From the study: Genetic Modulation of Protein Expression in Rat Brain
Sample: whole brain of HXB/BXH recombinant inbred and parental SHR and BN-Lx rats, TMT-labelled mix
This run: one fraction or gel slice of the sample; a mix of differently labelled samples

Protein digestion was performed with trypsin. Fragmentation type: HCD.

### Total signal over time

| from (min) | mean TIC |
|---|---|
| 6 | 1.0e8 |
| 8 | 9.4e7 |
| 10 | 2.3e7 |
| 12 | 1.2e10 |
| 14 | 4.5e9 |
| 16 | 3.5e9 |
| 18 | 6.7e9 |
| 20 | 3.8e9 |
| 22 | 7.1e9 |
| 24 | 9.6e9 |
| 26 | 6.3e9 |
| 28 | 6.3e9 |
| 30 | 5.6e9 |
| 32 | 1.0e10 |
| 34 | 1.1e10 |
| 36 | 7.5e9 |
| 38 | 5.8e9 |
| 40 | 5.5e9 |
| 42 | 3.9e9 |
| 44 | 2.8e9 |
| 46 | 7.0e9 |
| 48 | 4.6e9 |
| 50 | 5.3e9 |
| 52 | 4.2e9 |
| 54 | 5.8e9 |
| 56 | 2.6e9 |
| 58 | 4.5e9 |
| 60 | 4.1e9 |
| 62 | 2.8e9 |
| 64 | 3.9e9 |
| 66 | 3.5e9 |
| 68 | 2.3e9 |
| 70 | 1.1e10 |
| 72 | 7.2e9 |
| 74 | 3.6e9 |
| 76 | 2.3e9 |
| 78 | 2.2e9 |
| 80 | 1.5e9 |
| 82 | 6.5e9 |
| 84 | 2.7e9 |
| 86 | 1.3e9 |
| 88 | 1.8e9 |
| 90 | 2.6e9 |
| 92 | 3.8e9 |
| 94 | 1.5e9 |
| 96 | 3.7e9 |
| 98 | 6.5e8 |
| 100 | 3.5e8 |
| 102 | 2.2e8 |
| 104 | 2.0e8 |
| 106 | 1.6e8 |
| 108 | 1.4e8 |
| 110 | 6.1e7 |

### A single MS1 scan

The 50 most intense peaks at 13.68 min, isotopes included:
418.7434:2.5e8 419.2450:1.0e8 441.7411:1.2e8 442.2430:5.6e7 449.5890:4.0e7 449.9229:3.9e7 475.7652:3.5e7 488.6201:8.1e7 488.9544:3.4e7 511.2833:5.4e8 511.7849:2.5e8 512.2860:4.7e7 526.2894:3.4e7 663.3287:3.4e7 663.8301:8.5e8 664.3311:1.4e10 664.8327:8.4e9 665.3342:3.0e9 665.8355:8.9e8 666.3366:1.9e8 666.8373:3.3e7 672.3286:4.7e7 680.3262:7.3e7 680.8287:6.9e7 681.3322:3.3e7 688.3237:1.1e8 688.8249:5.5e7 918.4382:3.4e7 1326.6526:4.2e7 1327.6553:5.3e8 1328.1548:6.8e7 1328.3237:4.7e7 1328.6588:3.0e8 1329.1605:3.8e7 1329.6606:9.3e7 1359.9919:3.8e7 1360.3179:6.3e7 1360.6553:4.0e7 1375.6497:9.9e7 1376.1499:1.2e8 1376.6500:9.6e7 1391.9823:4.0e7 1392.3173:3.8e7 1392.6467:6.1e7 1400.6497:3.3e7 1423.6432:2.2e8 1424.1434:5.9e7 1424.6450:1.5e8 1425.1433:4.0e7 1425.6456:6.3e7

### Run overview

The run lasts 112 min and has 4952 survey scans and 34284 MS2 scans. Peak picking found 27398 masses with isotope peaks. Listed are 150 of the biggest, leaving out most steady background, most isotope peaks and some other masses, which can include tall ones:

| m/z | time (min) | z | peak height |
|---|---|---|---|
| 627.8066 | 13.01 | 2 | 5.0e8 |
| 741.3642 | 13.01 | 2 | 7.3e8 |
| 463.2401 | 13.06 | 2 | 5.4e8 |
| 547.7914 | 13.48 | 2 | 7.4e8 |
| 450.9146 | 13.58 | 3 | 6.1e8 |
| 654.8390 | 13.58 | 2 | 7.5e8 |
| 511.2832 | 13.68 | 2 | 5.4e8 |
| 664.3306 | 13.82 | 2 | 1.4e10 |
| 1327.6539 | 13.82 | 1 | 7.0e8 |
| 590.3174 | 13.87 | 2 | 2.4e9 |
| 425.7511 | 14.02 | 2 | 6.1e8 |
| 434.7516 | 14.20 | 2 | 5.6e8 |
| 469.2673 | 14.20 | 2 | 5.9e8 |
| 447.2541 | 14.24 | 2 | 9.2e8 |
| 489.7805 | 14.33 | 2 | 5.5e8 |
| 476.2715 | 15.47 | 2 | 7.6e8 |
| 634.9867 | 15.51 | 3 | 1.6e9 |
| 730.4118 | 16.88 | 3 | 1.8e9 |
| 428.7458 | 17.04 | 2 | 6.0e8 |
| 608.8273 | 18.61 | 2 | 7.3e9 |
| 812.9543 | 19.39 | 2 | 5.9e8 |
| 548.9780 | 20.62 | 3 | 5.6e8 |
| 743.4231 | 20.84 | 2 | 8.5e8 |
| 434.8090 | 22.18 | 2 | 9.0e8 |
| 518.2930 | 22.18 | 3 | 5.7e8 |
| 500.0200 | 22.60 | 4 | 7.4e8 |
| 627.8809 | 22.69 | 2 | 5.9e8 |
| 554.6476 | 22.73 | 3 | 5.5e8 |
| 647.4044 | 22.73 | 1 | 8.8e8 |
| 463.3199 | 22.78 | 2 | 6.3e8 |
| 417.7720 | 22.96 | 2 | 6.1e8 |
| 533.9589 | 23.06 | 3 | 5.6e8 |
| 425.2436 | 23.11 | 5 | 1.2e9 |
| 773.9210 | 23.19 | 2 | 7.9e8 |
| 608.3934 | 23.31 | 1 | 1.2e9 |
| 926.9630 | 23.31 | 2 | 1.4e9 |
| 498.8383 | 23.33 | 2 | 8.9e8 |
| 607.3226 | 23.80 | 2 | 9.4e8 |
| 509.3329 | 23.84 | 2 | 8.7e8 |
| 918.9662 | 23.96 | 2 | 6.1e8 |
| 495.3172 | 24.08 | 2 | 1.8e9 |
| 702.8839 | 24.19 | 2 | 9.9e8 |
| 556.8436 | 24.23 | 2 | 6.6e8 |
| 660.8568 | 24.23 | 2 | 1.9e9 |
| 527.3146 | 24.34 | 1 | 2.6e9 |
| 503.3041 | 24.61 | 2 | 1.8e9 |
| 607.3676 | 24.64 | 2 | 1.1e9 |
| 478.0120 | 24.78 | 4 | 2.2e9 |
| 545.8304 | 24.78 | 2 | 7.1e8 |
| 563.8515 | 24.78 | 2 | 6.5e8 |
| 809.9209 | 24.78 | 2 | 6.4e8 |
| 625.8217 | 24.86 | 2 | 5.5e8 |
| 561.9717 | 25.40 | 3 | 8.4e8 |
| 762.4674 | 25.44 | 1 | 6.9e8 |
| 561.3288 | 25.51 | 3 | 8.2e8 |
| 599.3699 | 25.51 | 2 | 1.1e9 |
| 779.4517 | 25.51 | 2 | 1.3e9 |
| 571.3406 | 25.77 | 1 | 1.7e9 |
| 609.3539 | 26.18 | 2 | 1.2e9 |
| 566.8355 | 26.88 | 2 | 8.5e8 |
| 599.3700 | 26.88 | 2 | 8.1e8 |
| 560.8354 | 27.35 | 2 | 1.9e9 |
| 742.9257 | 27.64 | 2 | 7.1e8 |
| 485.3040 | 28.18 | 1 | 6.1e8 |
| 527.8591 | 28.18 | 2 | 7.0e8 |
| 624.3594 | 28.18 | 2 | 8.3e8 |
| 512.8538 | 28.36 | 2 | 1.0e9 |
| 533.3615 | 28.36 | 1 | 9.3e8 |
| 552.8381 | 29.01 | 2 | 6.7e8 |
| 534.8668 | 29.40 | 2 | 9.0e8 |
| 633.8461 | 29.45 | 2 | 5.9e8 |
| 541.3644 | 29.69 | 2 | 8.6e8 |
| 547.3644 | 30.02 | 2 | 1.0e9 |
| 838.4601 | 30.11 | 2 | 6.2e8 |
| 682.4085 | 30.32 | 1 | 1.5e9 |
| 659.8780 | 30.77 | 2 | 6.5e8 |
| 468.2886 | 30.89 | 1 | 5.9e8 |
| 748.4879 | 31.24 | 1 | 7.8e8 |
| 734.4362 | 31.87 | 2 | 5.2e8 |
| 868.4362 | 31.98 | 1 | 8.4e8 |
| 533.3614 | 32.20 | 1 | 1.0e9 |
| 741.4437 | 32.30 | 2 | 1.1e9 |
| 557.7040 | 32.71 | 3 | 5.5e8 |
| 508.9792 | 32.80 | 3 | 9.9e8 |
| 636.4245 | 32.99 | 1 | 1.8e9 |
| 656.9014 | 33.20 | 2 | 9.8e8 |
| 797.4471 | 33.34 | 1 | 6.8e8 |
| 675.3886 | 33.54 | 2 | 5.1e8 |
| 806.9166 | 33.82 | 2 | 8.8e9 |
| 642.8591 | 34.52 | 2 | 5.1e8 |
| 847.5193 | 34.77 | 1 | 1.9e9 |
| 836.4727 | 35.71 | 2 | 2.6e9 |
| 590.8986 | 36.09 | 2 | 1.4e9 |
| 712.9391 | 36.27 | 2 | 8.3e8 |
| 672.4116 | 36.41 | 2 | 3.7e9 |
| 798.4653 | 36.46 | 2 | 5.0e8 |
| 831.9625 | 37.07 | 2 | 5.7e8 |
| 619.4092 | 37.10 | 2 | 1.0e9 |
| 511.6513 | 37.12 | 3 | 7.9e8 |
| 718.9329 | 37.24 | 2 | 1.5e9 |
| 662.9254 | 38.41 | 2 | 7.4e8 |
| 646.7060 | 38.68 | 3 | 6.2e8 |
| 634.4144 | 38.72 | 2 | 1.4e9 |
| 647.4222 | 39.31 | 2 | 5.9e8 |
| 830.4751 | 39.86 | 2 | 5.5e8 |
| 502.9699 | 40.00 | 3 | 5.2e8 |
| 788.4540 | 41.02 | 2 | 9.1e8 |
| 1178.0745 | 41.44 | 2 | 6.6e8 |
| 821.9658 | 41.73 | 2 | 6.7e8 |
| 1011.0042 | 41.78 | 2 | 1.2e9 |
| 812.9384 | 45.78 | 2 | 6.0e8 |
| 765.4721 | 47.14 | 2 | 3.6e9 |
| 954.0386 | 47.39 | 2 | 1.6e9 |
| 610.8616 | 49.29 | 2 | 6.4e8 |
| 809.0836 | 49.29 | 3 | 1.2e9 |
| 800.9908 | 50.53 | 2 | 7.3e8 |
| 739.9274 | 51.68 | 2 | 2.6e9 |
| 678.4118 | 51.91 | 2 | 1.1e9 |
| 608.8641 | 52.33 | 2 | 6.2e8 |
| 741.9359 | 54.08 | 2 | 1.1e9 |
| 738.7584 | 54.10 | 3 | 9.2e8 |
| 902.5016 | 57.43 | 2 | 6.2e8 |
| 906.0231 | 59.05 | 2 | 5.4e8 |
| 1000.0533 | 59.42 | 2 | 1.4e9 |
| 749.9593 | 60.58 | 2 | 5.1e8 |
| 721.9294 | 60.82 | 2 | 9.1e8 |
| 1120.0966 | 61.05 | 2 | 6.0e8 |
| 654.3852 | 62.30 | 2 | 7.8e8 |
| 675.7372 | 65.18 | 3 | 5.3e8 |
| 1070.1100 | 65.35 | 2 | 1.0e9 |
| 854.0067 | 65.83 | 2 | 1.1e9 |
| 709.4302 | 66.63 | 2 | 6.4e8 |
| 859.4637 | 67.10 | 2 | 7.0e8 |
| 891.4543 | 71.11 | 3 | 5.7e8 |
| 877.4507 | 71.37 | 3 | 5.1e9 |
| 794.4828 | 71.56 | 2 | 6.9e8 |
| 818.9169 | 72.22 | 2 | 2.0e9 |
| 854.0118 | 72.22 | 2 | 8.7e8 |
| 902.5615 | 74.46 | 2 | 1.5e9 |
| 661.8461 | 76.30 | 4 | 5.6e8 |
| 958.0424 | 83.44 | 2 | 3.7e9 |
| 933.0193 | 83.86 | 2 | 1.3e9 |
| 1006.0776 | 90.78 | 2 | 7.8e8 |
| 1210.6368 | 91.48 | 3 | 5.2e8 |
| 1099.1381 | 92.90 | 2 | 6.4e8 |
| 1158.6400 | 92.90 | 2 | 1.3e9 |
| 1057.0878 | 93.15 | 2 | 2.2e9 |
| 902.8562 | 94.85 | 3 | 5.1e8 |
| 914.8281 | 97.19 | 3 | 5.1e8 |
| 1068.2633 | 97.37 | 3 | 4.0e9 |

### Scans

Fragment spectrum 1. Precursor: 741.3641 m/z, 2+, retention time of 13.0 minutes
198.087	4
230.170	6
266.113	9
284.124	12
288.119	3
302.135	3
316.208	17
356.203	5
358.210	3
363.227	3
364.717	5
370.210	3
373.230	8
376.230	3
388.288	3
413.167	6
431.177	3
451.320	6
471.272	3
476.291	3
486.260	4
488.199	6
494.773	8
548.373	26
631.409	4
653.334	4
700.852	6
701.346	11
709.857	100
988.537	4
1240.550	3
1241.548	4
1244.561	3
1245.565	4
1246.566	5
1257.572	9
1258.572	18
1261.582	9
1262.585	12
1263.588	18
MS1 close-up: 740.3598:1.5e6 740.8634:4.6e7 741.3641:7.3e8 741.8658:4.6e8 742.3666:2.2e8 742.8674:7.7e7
Assigned peaks: 284.124 b3-H2O, 302.135 b3, 413.167 b4-H2O, 431.177 b4, 451.320 y1, 488.199 b5, 548.373 y2, 631.409 y3-CH4SO
Putative IDs:
  [Acetyl]-ASTEGANNM[Oxidation]PK[TMTpro] [very high, 99%]

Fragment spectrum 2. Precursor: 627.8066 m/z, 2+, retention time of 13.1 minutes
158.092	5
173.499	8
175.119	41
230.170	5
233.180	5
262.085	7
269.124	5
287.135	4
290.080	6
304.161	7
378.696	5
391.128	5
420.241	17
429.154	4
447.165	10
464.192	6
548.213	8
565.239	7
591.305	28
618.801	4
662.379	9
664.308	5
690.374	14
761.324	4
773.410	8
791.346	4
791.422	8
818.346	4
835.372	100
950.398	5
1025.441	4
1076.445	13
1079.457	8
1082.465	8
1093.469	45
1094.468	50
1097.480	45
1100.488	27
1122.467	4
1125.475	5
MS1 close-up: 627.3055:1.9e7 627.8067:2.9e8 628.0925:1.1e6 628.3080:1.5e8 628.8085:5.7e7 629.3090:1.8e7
Assigned peaks: 158.092 y1-NH3, 175.119 y1, 262.085 int. TC[Carbamidomethyl], 287.135 y2-NH3, 290.080 int. C[Carbamidomethyl]E, 304.161 y2, 391.128 int. TC[Carbamidomethyl]E, 420.241 b1, 447.165 y3-NH3, 464.192 y3, 548.213 y4-NH3, 565.239 y4, 591.305 b3, 618.801 precursor-H2O++, 662.379 a4, 664.308 y5, 690.374 b4, 761.324 y6-NH3, 773.410 b5-H2O, 791.422 b5, 818.346 y7-NH3, 835.372 y7
Putative IDs:
  [TMTpro]-DGNVTC[Carbamidomethyl]ER [very high, 99%]

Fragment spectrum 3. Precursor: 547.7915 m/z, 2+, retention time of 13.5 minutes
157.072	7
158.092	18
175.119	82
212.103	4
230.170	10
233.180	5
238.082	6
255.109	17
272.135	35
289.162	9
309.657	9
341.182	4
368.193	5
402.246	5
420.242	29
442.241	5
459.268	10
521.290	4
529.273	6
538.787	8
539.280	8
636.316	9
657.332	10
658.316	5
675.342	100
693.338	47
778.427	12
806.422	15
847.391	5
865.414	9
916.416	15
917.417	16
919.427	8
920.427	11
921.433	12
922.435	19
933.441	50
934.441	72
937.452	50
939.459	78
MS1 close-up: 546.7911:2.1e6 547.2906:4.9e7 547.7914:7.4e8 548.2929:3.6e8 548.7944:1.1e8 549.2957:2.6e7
Assigned peaks: 158.092 y1-NH3, 175.119 y1, 272.135 y2-NH3, 289.162 y2, 402.246 y3, 420.242 b1, 442.241 y4-NH3, 459.268 y4, 521.290 a2, 529.273 y5-NH3, 538.787 precursor-H2O++, 539.280 precursor-NH3++, 636.316 b3, 657.332 y6-H2O, 658.316 y6-NH3, 675.342 y6, 693.338 b4, 778.427 a5, 806.422 b5
Putative IDs:
  [TMTpro]-DESGLNR [high, 95%]

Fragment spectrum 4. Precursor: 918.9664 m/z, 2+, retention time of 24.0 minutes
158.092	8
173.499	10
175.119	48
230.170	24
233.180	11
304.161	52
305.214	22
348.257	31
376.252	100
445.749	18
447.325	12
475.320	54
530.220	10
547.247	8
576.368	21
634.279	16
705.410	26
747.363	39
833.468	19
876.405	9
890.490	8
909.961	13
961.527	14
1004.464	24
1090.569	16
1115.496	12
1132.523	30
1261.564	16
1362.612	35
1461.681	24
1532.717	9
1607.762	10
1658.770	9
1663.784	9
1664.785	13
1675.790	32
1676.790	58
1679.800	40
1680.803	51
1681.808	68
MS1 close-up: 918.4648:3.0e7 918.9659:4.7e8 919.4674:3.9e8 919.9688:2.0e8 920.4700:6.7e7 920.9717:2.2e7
Assigned peaks: 158.092 y1-NH3, 175.119 y1, 304.161 y2, 305.214 intact tag, 348.257 a1, 376.252 b1, 447.325 a2, 475.320 b2, 530.220 y4-NH3, 547.247 y4, 576.368 b3, 634.279 y5, 705.410 b4, 747.363 y6, 833.468 b5, 876.405 y7, 890.490 b6, 909.961 precursor-H2O++, 961.527 b7, 1004.464 y9, 1090.569 b8, 1115.496 y10-NH3, 1132.523 y10, 1261.564 y11, 1362.612 y12, 1461.681 y13
Putative IDs:
  [TMTpro]-AVTEQGAELSNEER [very high, 99%]

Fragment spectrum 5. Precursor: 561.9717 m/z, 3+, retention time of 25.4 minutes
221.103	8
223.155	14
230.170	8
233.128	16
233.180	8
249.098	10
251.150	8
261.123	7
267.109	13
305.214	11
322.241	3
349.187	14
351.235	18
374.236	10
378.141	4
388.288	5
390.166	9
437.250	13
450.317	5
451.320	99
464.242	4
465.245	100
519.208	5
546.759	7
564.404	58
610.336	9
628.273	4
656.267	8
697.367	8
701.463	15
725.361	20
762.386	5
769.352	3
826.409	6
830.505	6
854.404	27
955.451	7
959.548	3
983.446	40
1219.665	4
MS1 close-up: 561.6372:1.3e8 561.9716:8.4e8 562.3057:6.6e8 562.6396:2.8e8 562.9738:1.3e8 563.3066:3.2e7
Assigned peaks: 223.155 int. HI-CO, 233.128 int. PY-CO, 249.098 int. EH-H2O, 251.150 int. HI, 261.123 int. PY, 267.109 int. EH, 305.214 intact tag, 351.235 y3++, 390.166 int. PYE, 437.250 a1, 451.320 y1, 465.245 b1, 519.208 int. PYEE, 564.404 y2, 610.336 y7++, 656.267 int. PYEEH, 697.367 a3, 701.463 y3, 725.361 b3, 769.352 int. PYEEHI, 826.409 a4, 830.505 y4, 854.404 b4, 955.451 a5, 959.548 y5, 983.446 b5, 1219.665 y7
Putative IDs:
  [TMTpro]-C[Carbamidomethyl]PYEEHIK[TMTpro] [very high, 99%]

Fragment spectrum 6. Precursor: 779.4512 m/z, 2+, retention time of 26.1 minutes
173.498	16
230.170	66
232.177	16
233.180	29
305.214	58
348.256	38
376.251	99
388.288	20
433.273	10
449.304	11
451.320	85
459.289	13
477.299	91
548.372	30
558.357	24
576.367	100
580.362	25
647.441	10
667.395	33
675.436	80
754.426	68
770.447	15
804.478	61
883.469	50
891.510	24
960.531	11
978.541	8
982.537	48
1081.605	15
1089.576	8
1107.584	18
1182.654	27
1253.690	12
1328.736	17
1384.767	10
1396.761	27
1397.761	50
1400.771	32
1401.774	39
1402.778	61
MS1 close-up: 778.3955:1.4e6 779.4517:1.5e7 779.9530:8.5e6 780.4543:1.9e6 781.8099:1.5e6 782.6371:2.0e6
Assigned peaks: 305.214 intact tag, 348.256 a1, 376.251 b1, 449.304 a2, 451.320 y1, 459.289 b2-H2O, 477.299 b2, 548.372 a3, 558.357 b3-H2O, 576.367 b3, 580.362 y2, 647.441 a4, 667.395 y3, 675.436 b4, 754.426 y4, 770.447 precursor-H2O++, 804.478 b5, 883.469 y5, 891.510 b6, 960.531 b7-H2O, 978.541 b7, 982.537 y6, 1081.605 y7, 1089.576 b8-H2O, 1107.584 b8, 1182.654 y8
Putative IDs:
  [TMTpro]-ATVVESSEK[TMTpro] [very high, 99%]

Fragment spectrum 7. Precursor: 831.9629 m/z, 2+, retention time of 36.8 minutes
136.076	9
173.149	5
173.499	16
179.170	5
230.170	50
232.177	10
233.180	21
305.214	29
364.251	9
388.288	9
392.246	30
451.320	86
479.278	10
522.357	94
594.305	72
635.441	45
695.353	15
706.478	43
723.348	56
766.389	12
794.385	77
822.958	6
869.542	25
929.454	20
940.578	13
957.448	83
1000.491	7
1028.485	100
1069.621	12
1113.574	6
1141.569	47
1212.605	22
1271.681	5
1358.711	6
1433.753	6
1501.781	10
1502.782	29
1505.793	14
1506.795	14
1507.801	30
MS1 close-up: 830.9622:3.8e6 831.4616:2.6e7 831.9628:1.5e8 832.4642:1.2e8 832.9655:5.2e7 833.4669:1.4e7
Assigned peaks: 136.076 immonium Y, 305.214 intact tag, 364.251 a1, 392.246 b1, 451.320 y1, 479.278 b2, 522.357 y2, 594.305 b3, 635.441 y3, 695.353 a4, 706.478 y4, 723.348 b4, 766.389 a5, 794.385 b5, 822.958 precursor-H2O++, 869.542 y5, 929.454 a6, 940.578 y6, 957.448 b6, 1000.491 a7, 1028.485 b7, 1069.621 y7, 1113.574 a8, 1141.569 b8, 1212.605 b9, 1271.681 y9
Putative IDs:
  [TMTpro]-SSDEAYAIAK[TMTpro] [very high, 99%]

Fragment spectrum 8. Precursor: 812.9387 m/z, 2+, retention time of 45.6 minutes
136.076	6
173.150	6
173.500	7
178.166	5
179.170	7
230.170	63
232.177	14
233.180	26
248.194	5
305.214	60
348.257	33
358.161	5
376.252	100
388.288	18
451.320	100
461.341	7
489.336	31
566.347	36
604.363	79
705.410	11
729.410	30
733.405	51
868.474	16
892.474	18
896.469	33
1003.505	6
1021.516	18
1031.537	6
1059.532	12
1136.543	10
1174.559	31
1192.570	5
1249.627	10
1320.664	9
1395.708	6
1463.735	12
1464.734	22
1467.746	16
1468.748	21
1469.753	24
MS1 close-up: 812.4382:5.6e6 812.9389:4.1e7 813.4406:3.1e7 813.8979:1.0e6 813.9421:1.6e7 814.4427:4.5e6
Assigned peaks: 136.076 immonium Y, 305.214 intact tag, 348.257 a1, 358.161 int. LDE, 376.252 b1, 451.320 y1, 461.341 a2, 489.336 b2, 566.347 y2, 604.363 b3, 705.410 a4, 729.410 y3, 733.405 b4, 868.474 a5, 892.474 y4, 896.469 b5, 1003.505 y5-H2O, 1021.516 y5, 1031.537 a6, 1059.532 b6, 1136.543 y6, 1174.559 b7, 1249.627 y7
Putative IDs:
  [TMTpro]-ALDEYYDK[TMTpro] [very high, 99%]

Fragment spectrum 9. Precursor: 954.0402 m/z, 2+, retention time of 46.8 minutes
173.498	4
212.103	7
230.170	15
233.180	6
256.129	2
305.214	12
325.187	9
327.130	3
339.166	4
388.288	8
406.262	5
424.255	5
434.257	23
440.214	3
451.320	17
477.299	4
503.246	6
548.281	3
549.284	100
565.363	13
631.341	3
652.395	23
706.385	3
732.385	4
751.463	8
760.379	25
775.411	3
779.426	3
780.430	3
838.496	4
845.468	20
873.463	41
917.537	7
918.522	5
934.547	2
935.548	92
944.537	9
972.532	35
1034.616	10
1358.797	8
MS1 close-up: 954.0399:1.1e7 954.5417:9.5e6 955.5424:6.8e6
Assigned peaks: 212.103 int. PN, 305.214 intact tag, 325.187 int. PNL, 327.130 int. DPN, 406.262 a1, 424.255 int. PNLV, 434.257 b1, 440.214 int. DPNL, 451.320 y1, 549.284 b2, 565.363 y2, 652.395 y3, 732.385 a4, 751.463 y4, 760.379 b4, 838.496 y5, 845.468 a5, 873.463 b5, 917.537 y6-H2O, 918.522 y6-NH3, 935.548 y6, 944.537 a6, 972.532 b6, 1034.616 y7, 1358.797 y10
Putative IDs:
  [TMTpro]-EDPNLVPSVSNK[TMTpro] [very high, 99%]

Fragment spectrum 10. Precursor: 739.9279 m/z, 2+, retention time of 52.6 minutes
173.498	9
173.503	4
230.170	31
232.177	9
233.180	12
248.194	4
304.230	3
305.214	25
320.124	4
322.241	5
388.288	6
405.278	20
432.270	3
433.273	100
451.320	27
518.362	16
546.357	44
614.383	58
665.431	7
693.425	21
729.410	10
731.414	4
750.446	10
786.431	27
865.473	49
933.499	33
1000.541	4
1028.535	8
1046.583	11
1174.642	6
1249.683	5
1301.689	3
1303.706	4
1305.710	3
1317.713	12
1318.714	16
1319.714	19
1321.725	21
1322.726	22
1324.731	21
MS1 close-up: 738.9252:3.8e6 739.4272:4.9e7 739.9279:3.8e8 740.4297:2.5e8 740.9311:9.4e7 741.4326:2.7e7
Assigned peaks: 305.214 intact tag, 320.124 int. FGD, 405.278 a1, 433.273 b1, 451.320 y1, 518.362 a2, 546.357 b2, 614.383 y2, 665.431 a3, 693.425 b3, 729.410 y3, 731.414 precursor-NH3++, 750.446 b4, 786.431 y4, 865.473 b5, 933.499 y5, 1000.541 a6, 1028.535 b6, 1046.583 y6
Putative IDs:
  [TMTpro]-QIFGDYK[TMTpro] [very high, 99%]

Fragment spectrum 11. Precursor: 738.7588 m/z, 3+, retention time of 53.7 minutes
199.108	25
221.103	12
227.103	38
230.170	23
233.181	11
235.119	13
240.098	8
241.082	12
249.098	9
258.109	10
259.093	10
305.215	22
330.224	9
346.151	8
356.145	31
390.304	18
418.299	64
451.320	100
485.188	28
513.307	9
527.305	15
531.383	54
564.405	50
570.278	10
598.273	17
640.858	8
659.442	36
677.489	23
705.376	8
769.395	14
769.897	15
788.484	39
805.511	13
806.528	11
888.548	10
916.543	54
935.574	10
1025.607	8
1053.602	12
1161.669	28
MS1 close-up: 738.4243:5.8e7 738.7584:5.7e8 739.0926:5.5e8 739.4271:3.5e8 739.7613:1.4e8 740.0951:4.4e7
Assigned peaks: 199.108 int. PE-CO, 227.103 int. PE, 235.119 int. HP, 240.098 int. QE-H2O, 241.082 int. EE-H2O, 258.109 int. QE, 259.093 int. EE, 305.215 intact tag, 356.145 int. PEE, 390.304 a1, 418.299 b1, 451.320 y1, 485.188 int. PEEE, 527.305 b6++, 531.383 b2, 564.405 y2, 598.273 int. PEEEL, 640.858 y8-H2O++, 659.442 b3, 677.489 y3, 769.395 b10++, 769.897 b10++ iso1, 788.484 b4, 806.528 y4, 888.548 a5, 916.543 b5, 935.574 y5, 1025.607 a6, 1053.602 b6, 1161.669 y7
Putative IDs:
  [TMTpro]-LIQEQHPEEELIK[TMTpro] [very high, 99%]

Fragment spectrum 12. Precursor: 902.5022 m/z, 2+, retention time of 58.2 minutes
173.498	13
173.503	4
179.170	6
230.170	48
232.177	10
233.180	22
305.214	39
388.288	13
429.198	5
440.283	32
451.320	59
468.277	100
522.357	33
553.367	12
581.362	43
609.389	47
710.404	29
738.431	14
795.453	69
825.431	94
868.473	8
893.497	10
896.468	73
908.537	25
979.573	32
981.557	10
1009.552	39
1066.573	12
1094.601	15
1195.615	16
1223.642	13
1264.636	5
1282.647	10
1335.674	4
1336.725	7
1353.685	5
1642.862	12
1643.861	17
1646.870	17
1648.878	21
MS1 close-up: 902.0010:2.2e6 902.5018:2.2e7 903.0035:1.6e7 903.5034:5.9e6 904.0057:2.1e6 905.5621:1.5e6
Assigned peaks: 305.214 intact tag, 429.198 int. IEDA, 440.283 a1, 451.320 y1, 468.277 b1, 522.357 y2, 553.367 a2, 581.362 b2, 609.389 y3, 710.404 b3, 738.431 y4, 795.453 y5, 825.431 b4, 868.473 a5, 893.497 precursor-H2O++, 896.468 b5, 908.537 y6, 979.573 y7, 981.557 a6, 1009.552 b6, 1066.573 b7, 1094.601 y8, 1195.615 b8, 1223.642 y9, 1264.636 b9-H2O, 1282.647 b9, 1335.674 b10-H2O, 1336.725 y10, 1353.685 b10
Putative IDs:
  [TMTpro]-YIEDAIGESAK[TMTpro] [very high, 99%]

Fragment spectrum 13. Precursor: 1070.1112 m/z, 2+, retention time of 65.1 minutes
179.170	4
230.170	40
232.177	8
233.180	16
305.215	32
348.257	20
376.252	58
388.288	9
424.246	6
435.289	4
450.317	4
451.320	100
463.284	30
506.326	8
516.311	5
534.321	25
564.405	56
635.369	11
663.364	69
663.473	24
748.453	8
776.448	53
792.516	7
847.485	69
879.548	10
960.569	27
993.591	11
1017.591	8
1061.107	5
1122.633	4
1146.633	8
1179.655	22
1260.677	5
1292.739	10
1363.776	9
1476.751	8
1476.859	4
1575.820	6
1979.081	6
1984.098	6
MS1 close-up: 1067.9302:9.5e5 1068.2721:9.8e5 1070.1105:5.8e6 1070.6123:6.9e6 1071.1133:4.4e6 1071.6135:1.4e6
Assigned peaks: 305.215 intact tag, 348.257 a1, 376.252 b1, 435.289 a2, 451.320 y1, 463.284 b2, 506.326 a3, 516.311 b3-H2O, 534.321 b3, 564.405 y2, 635.369 a4, 663.364 b4, 663.473 y3, 748.453 a5, 776.448 b5, 792.516 y4, 847.485 b6, 879.548 y5, 960.569 b7, 993.591 y6, 1017.591 b8, 1061.107 precursor-H2O++, 1122.633 y7, 1146.633 b9, 1179.655 y8, 1260.677 b10, 1292.739 y9, 1363.776 y10, 1476.751 b12, 1476.859 y11, 1575.820 b13
Putative IDs:
  [TMTpro]-ASAELALGENSEVLK[TMTpro] [very high, 99%]

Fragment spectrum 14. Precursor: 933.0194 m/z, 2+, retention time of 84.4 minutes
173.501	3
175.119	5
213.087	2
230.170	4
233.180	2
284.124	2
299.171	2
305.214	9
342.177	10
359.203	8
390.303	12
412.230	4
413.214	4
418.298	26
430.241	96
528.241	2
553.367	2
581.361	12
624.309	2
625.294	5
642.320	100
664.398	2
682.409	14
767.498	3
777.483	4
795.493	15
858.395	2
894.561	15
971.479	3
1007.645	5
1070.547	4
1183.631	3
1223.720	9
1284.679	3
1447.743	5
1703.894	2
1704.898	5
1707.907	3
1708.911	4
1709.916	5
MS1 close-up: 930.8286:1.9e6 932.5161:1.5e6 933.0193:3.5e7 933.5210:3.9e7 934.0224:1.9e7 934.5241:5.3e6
Assigned peaks: 175.119 y1, 213.087 int. DP, 284.124 int. PDA, 305.214 intact tag, 342.177 y3-NH3, 359.203 y3, 390.303 a1, 412.230 y4-H2O, 413.214 y4-NH3, 418.298 b1, 430.241 y4, 528.241 y5-NH3, 553.367 a2, 581.361 b2, 624.309 y6-H2O, 625.294 y6-NH3, 642.320 y6, 664.398 b3-H2O, 682.409 b3, 767.498 a4, 777.483 b4-H2O, 795.493 b4, 858.395 y8, 894.561 b5, 971.479 y9, 1007.645 b6, 1070.547 y10, 1183.631 y11, 1223.720 b8, 1284.679 y12, 1447.743 y13
Putative IDs:
  [TMTpro]-LYTLVLTDPDAPSR [very high, 99%]

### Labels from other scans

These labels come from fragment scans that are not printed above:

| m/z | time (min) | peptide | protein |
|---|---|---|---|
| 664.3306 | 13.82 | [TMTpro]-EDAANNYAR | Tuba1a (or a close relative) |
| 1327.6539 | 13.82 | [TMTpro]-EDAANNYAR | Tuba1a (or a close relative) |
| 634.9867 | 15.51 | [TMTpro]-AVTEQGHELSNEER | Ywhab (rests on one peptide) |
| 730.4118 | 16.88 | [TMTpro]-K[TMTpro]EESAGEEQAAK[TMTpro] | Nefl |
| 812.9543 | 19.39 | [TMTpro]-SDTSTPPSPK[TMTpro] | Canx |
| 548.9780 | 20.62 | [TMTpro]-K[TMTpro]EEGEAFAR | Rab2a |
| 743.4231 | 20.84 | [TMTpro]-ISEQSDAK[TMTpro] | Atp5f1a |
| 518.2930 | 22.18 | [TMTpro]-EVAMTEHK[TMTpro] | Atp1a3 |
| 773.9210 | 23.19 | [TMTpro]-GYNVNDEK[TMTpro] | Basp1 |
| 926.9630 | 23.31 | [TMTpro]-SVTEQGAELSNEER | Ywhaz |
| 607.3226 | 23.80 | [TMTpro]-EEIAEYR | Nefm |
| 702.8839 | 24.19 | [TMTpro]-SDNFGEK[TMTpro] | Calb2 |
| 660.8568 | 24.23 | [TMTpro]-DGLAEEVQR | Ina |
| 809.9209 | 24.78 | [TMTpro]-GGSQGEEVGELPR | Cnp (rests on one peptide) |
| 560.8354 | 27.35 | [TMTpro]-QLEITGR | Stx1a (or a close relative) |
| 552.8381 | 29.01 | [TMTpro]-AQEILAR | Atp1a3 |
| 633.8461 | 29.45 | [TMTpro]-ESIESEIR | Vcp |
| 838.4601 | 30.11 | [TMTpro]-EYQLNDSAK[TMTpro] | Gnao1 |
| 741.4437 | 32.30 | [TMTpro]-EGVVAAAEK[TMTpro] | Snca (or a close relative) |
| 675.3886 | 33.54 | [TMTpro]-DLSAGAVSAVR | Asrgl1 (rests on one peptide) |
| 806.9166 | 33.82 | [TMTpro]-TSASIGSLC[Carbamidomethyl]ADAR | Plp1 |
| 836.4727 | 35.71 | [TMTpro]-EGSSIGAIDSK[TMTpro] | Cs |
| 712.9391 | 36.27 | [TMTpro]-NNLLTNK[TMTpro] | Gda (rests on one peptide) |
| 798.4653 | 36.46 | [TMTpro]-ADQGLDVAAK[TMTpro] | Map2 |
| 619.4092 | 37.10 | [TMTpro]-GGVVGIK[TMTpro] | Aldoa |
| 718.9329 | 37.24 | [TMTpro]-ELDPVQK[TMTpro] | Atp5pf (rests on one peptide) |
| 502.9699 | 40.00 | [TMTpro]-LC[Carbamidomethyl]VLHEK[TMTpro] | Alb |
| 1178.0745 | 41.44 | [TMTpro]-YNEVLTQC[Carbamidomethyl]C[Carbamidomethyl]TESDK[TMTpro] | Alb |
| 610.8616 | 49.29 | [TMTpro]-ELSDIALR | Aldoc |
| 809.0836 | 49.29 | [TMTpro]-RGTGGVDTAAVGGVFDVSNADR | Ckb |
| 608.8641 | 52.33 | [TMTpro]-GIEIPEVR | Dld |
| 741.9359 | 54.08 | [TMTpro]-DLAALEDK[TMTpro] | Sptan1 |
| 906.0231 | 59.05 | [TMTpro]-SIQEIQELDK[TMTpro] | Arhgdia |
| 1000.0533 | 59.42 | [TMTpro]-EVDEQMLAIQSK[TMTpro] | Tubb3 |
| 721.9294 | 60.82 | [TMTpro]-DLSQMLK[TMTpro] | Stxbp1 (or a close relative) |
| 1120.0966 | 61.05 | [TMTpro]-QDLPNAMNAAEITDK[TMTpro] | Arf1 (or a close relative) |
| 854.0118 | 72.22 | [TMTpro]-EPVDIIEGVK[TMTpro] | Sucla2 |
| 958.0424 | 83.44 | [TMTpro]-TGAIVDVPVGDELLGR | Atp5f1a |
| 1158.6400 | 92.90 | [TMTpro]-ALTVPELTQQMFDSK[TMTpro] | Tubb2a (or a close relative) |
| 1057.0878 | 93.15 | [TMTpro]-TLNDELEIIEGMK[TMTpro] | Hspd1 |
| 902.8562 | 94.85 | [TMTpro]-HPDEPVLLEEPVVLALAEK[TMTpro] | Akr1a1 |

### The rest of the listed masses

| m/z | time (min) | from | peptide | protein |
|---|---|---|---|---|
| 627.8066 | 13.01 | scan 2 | [TMTpro]-DGNVTC[Carbamidomethyl]ER | Fscn1 |
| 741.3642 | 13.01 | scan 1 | [Acetyl]-ASTEGANNM[Oxidation]PK[TMTpro] | Slc1a2 |
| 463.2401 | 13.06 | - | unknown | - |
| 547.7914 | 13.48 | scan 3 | [TMTpro]-DESGLNR | Septin4 (or a close relative) |
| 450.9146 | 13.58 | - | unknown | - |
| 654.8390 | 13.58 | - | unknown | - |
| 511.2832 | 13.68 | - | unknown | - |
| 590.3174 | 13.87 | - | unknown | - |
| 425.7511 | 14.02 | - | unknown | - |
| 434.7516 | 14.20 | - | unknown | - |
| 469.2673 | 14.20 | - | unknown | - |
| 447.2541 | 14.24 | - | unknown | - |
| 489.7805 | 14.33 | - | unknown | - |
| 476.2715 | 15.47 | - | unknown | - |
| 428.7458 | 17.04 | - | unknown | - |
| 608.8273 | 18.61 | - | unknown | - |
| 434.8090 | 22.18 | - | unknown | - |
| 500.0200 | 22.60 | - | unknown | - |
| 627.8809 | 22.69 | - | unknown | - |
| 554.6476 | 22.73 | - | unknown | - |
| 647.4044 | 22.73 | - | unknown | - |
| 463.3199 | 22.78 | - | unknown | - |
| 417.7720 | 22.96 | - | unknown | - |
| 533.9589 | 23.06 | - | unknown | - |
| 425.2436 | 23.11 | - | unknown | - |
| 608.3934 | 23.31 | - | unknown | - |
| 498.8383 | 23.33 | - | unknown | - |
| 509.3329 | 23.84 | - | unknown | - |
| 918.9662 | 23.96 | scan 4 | [TMTpro]-AVTEQGAELSNEER | Ywhaq |
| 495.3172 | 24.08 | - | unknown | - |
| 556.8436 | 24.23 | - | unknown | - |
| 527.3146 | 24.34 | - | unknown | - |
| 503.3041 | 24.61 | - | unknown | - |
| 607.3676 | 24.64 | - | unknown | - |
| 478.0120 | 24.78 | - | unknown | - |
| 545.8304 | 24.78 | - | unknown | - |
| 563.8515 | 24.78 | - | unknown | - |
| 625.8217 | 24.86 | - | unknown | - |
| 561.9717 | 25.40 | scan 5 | [TMTpro]-C[Carbamidomethyl]PYEEHIK[TMTpro] | Alb |
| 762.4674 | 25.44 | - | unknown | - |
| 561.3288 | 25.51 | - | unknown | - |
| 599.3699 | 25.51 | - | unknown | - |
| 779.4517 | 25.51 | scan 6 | [TMTpro]-ATVVESSEK[TMTpro] | Ywhag |
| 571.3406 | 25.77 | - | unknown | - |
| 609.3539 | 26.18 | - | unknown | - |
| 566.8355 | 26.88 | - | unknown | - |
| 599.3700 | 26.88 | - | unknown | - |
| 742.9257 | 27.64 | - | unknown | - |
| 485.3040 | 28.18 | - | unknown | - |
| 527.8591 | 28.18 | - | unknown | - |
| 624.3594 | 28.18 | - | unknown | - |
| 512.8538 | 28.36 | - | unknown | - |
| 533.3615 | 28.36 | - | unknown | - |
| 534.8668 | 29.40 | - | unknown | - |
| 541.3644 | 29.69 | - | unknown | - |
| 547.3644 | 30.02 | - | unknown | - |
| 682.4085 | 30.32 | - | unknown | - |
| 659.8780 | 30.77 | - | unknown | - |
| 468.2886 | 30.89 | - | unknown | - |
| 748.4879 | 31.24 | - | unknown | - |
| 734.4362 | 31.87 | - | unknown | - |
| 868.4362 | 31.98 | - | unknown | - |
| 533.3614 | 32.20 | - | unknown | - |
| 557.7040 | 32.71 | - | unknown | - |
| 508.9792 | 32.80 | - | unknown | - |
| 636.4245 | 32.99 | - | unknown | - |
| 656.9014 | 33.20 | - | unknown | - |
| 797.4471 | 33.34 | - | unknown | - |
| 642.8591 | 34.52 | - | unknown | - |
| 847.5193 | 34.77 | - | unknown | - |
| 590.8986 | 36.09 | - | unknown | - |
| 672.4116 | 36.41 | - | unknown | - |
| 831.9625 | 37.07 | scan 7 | [TMTpro]-SSDEAYAIAK[TMTpro] | Sucla2 |
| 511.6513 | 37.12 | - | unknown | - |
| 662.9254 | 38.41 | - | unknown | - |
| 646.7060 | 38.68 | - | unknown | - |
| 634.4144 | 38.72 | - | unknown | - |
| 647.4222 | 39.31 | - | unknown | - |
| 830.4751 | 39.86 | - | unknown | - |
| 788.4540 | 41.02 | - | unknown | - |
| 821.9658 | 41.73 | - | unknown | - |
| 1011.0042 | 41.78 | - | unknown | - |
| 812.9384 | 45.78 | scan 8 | [TMTpro]-ALDEYYDK[TMTpro] | Atp6v1a |
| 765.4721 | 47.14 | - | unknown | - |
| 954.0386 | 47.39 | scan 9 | [TMTpro]-EDPNLVPSVSNK[TMTpro] | Cox5b |
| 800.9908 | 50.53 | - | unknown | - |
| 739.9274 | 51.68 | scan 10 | [TMTpro]-QIFGDYK[TMTpro] | Plp1 |
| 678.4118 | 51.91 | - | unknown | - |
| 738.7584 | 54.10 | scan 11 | [TMTpro]-LIQEQHPEEELIK[TMTpro] | Sptan1 |
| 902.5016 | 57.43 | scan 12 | [TMTpro]-YIEDAIGESAK[TMTpro] | Slc17a7 |
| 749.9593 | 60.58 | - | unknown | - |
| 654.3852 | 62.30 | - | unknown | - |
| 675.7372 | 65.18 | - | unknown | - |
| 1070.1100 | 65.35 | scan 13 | [TMTpro]-ASAELALGENSEVLK[TMTpro] | Got2 |
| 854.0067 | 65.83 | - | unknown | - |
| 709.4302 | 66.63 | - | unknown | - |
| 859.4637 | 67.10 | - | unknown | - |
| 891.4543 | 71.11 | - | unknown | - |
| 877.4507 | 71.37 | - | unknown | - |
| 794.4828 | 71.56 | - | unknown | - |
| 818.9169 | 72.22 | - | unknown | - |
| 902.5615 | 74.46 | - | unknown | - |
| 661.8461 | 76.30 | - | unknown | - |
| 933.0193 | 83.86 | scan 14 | [TMTpro]-LYTLVLTDPDAPSR | Pebp1 |
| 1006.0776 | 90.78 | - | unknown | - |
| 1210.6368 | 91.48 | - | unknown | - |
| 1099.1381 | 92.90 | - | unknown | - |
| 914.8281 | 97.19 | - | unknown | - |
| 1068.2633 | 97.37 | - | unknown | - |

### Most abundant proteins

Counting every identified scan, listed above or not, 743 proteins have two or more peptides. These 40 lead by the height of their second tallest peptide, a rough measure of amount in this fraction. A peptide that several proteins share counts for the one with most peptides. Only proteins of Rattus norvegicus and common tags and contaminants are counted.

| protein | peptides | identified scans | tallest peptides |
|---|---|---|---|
| Myelin proteolipid protein (Plp1, P60203) | 4 | 46 | 8.8e9 2.6e9 7.8e7 |
| ATP synthase F(1) complex subunit alpha, mitochondrial (Atp5f1a, P15999) | 8 | 68 | 3.7e9 2.4e9 8.5e8 |
| Neurofilament medium polypeptide (Nefm, P12839) | 5 | 20 | 2.3e9 9.4e8 2.8e8 |
| Spectrin alpha chain, non-erythrocytic 1 (Sptan1, P16086) | 16 | 88 | 1.1e9 9.2e8 4.6e8 |
| Albumin (Alb, P02770) | 6 | 20 | 8.4e8 6.6e8 5.2e8 |
| Fructose-bisphosphate aldolase C (Aldoc, P09117) | 4 | 15 | 1.1e9 6.4e8 3.5e7 |
| Sodium/potassium-transporting ATPase subunit alpha-3 (Atp1a3, P06687) | 7 | 34 | 6.7e8 5.7e8 2.6e7 |
| Succinate--CoA ligase [ADP-forming] subunit beta, mitochondrial (Sucla2, F1LM47) | 4 | 15 | 8.7e8 5.7e8 5.8e6 |
| Heat shock cognate 71 kDa protein (Hspa8, P63018) | 6 | 120 | 7.9e8 5.1e8 1.9e8 |
| Aldo-keto reductase family 1 member A1 (Akr1a1, P51635) | 2 | 12 | 5.1e8 4.8e8 |
| Cytochrome c oxidase subunit 5B, mitochondrial (Cox5b, P12075) | 2 | 45 | 1.6e9 4.3e8 |
| ADP-ribosylation factor 1 (Arf1, P84079) (or a close relative) | 2 | 39 | 6.0e8 4.0e8 |
| Dihydropyrimidinase-related protein 2 (Dpysl2, P47942) | 5 | 214 | 1.5e9 3.8e8 4.6e7 |
| Tubulin beta-5 chain (Tubb5, P69897) | 7 | 35 | 4.3e8 3.7e8 6.9e7 |
| Spectrin beta chain (Sptbn1, A6JQC5) | 18 | 69 | 4.3e8 3.6e8 2.0e8 |
| Microtubule-associated protein 2 (Map2, P15146) | 10 | 33 | 5.0e8 3.6e8 3.5e8 |
| Stress-induced-phosphoprotein 1 (Stip1, O35814) | 4 | 10 | 4.7e8 3.4e8 3.1e8 |
| Syntaxin-binding protein 1 (Stxbp1, P61765) | 2 | 20 | 9.1e8 3.1e8 |
| Myc box-dependent-interacting protein 1 (Bin1, O08839) | 4 | 11 | 4.2e8 3.0e8 1.8e7 |
| 14-3-3 protein theta (Ywhaq, P68255) | 4 | 96 | 6.1e8 2.7e8 8.3e7 |
| Brain abundant, membrane attached signal protein 1 (Basp1, A0ABK0LPS0) | 2 | 11 | 7.9e8 2.7e8 |
| Microtubule-associated protein 1A (Map1a, P34926) | 12 | 22 | 2.7e8 2.6e8 1.7e8 |
| Phosphatidate cytidylyltransferase 2 (Cds2, Q91XU8) | 2 | 8 | 4.2e8 2.6e8 |
| Tubulin beta-3 chain (Tubb3, Q4QRB4) | 5 | 80 | 1.4e9 2.5e8 1.4e8 |
| Tubulin alpha-1A chain (Tuba1a, P68370) (or a close relative) | 6 | 31 | 1.4e10 2.4e8 3.9e7 |
| Neurofilament light polypeptide (Nefl, P19527) | 5 | 20 | 1.8e9 2.3e8 1.1e8 |
| Glutaminase kidney isoform, mitochondrial (Gls, P13264) | 4 | 12 | 3.2e8 2.2e8 4.7e7 |
| Alpha-internexin (Ina, P23565) | 2 | 12 | 1.9e9 2.0e8 |
| 14-3-3 protein zeta/delta (Ywhaz, P63102) | 3 | 23 | 1.4e9 1.7e8 2.8e6 |
| V-type proton ATPase 116 kDa subunit a 1 (Atp6v0a1, P25286) | 3 | 12 | 3.8e8 1.7e8 1.5e8 |
| Spectrin beta chain, non-erythrocytic 2 (Sptbn2, Q9QWN8) | 10 | 23 | 1.6e8 1.6e8 1.1e8 |
| Dihydrolipoyllysine-residue acetyltransferase component of pyruvate dehydrogenase complex, mitochondrial (Dlat, P08461) | 5 | 19 | 1.7e8 1.6e8 1.5e7 |
| Reticulon-4 (Rtn4, Q9JK11) | 5 | 48 | 2.6e8 1.5e8 3.3e7 |
| Calretinin (Calb2, P47728) | 3 | 30 | 9.9e8 1.5e8 7.5e6 |
| Fructose-bisphosphate aldolase A (Aldoa, P05065) | 3 | 13 | 1.0e9 1.4e8 4.3e7 |
| Fascin (Fscn1, P85845) | 3 | 9 | 5.0e8 1.4e8 9.9e6 |
| Excitatory amino acid transporter 2 (Slc1a2, P31596) | 5 | 61 | 7.3e8 1.3e8 1.6e7 |
| Peroxiredoxin-1 (Prdx1, Q63716) | 2 | 22 | 1.5e8 1.3e8 |
| Transitional endoplasmic reticulum ATPase (Vcp, P46462) | 5 | 15 | 5.9e8 1.3e8 3.1e7 |
| Reticulon-3 (Rtn3, Q6RJR6) | 6 | 10 | 2.2e8 1.3e8 5.1e7 |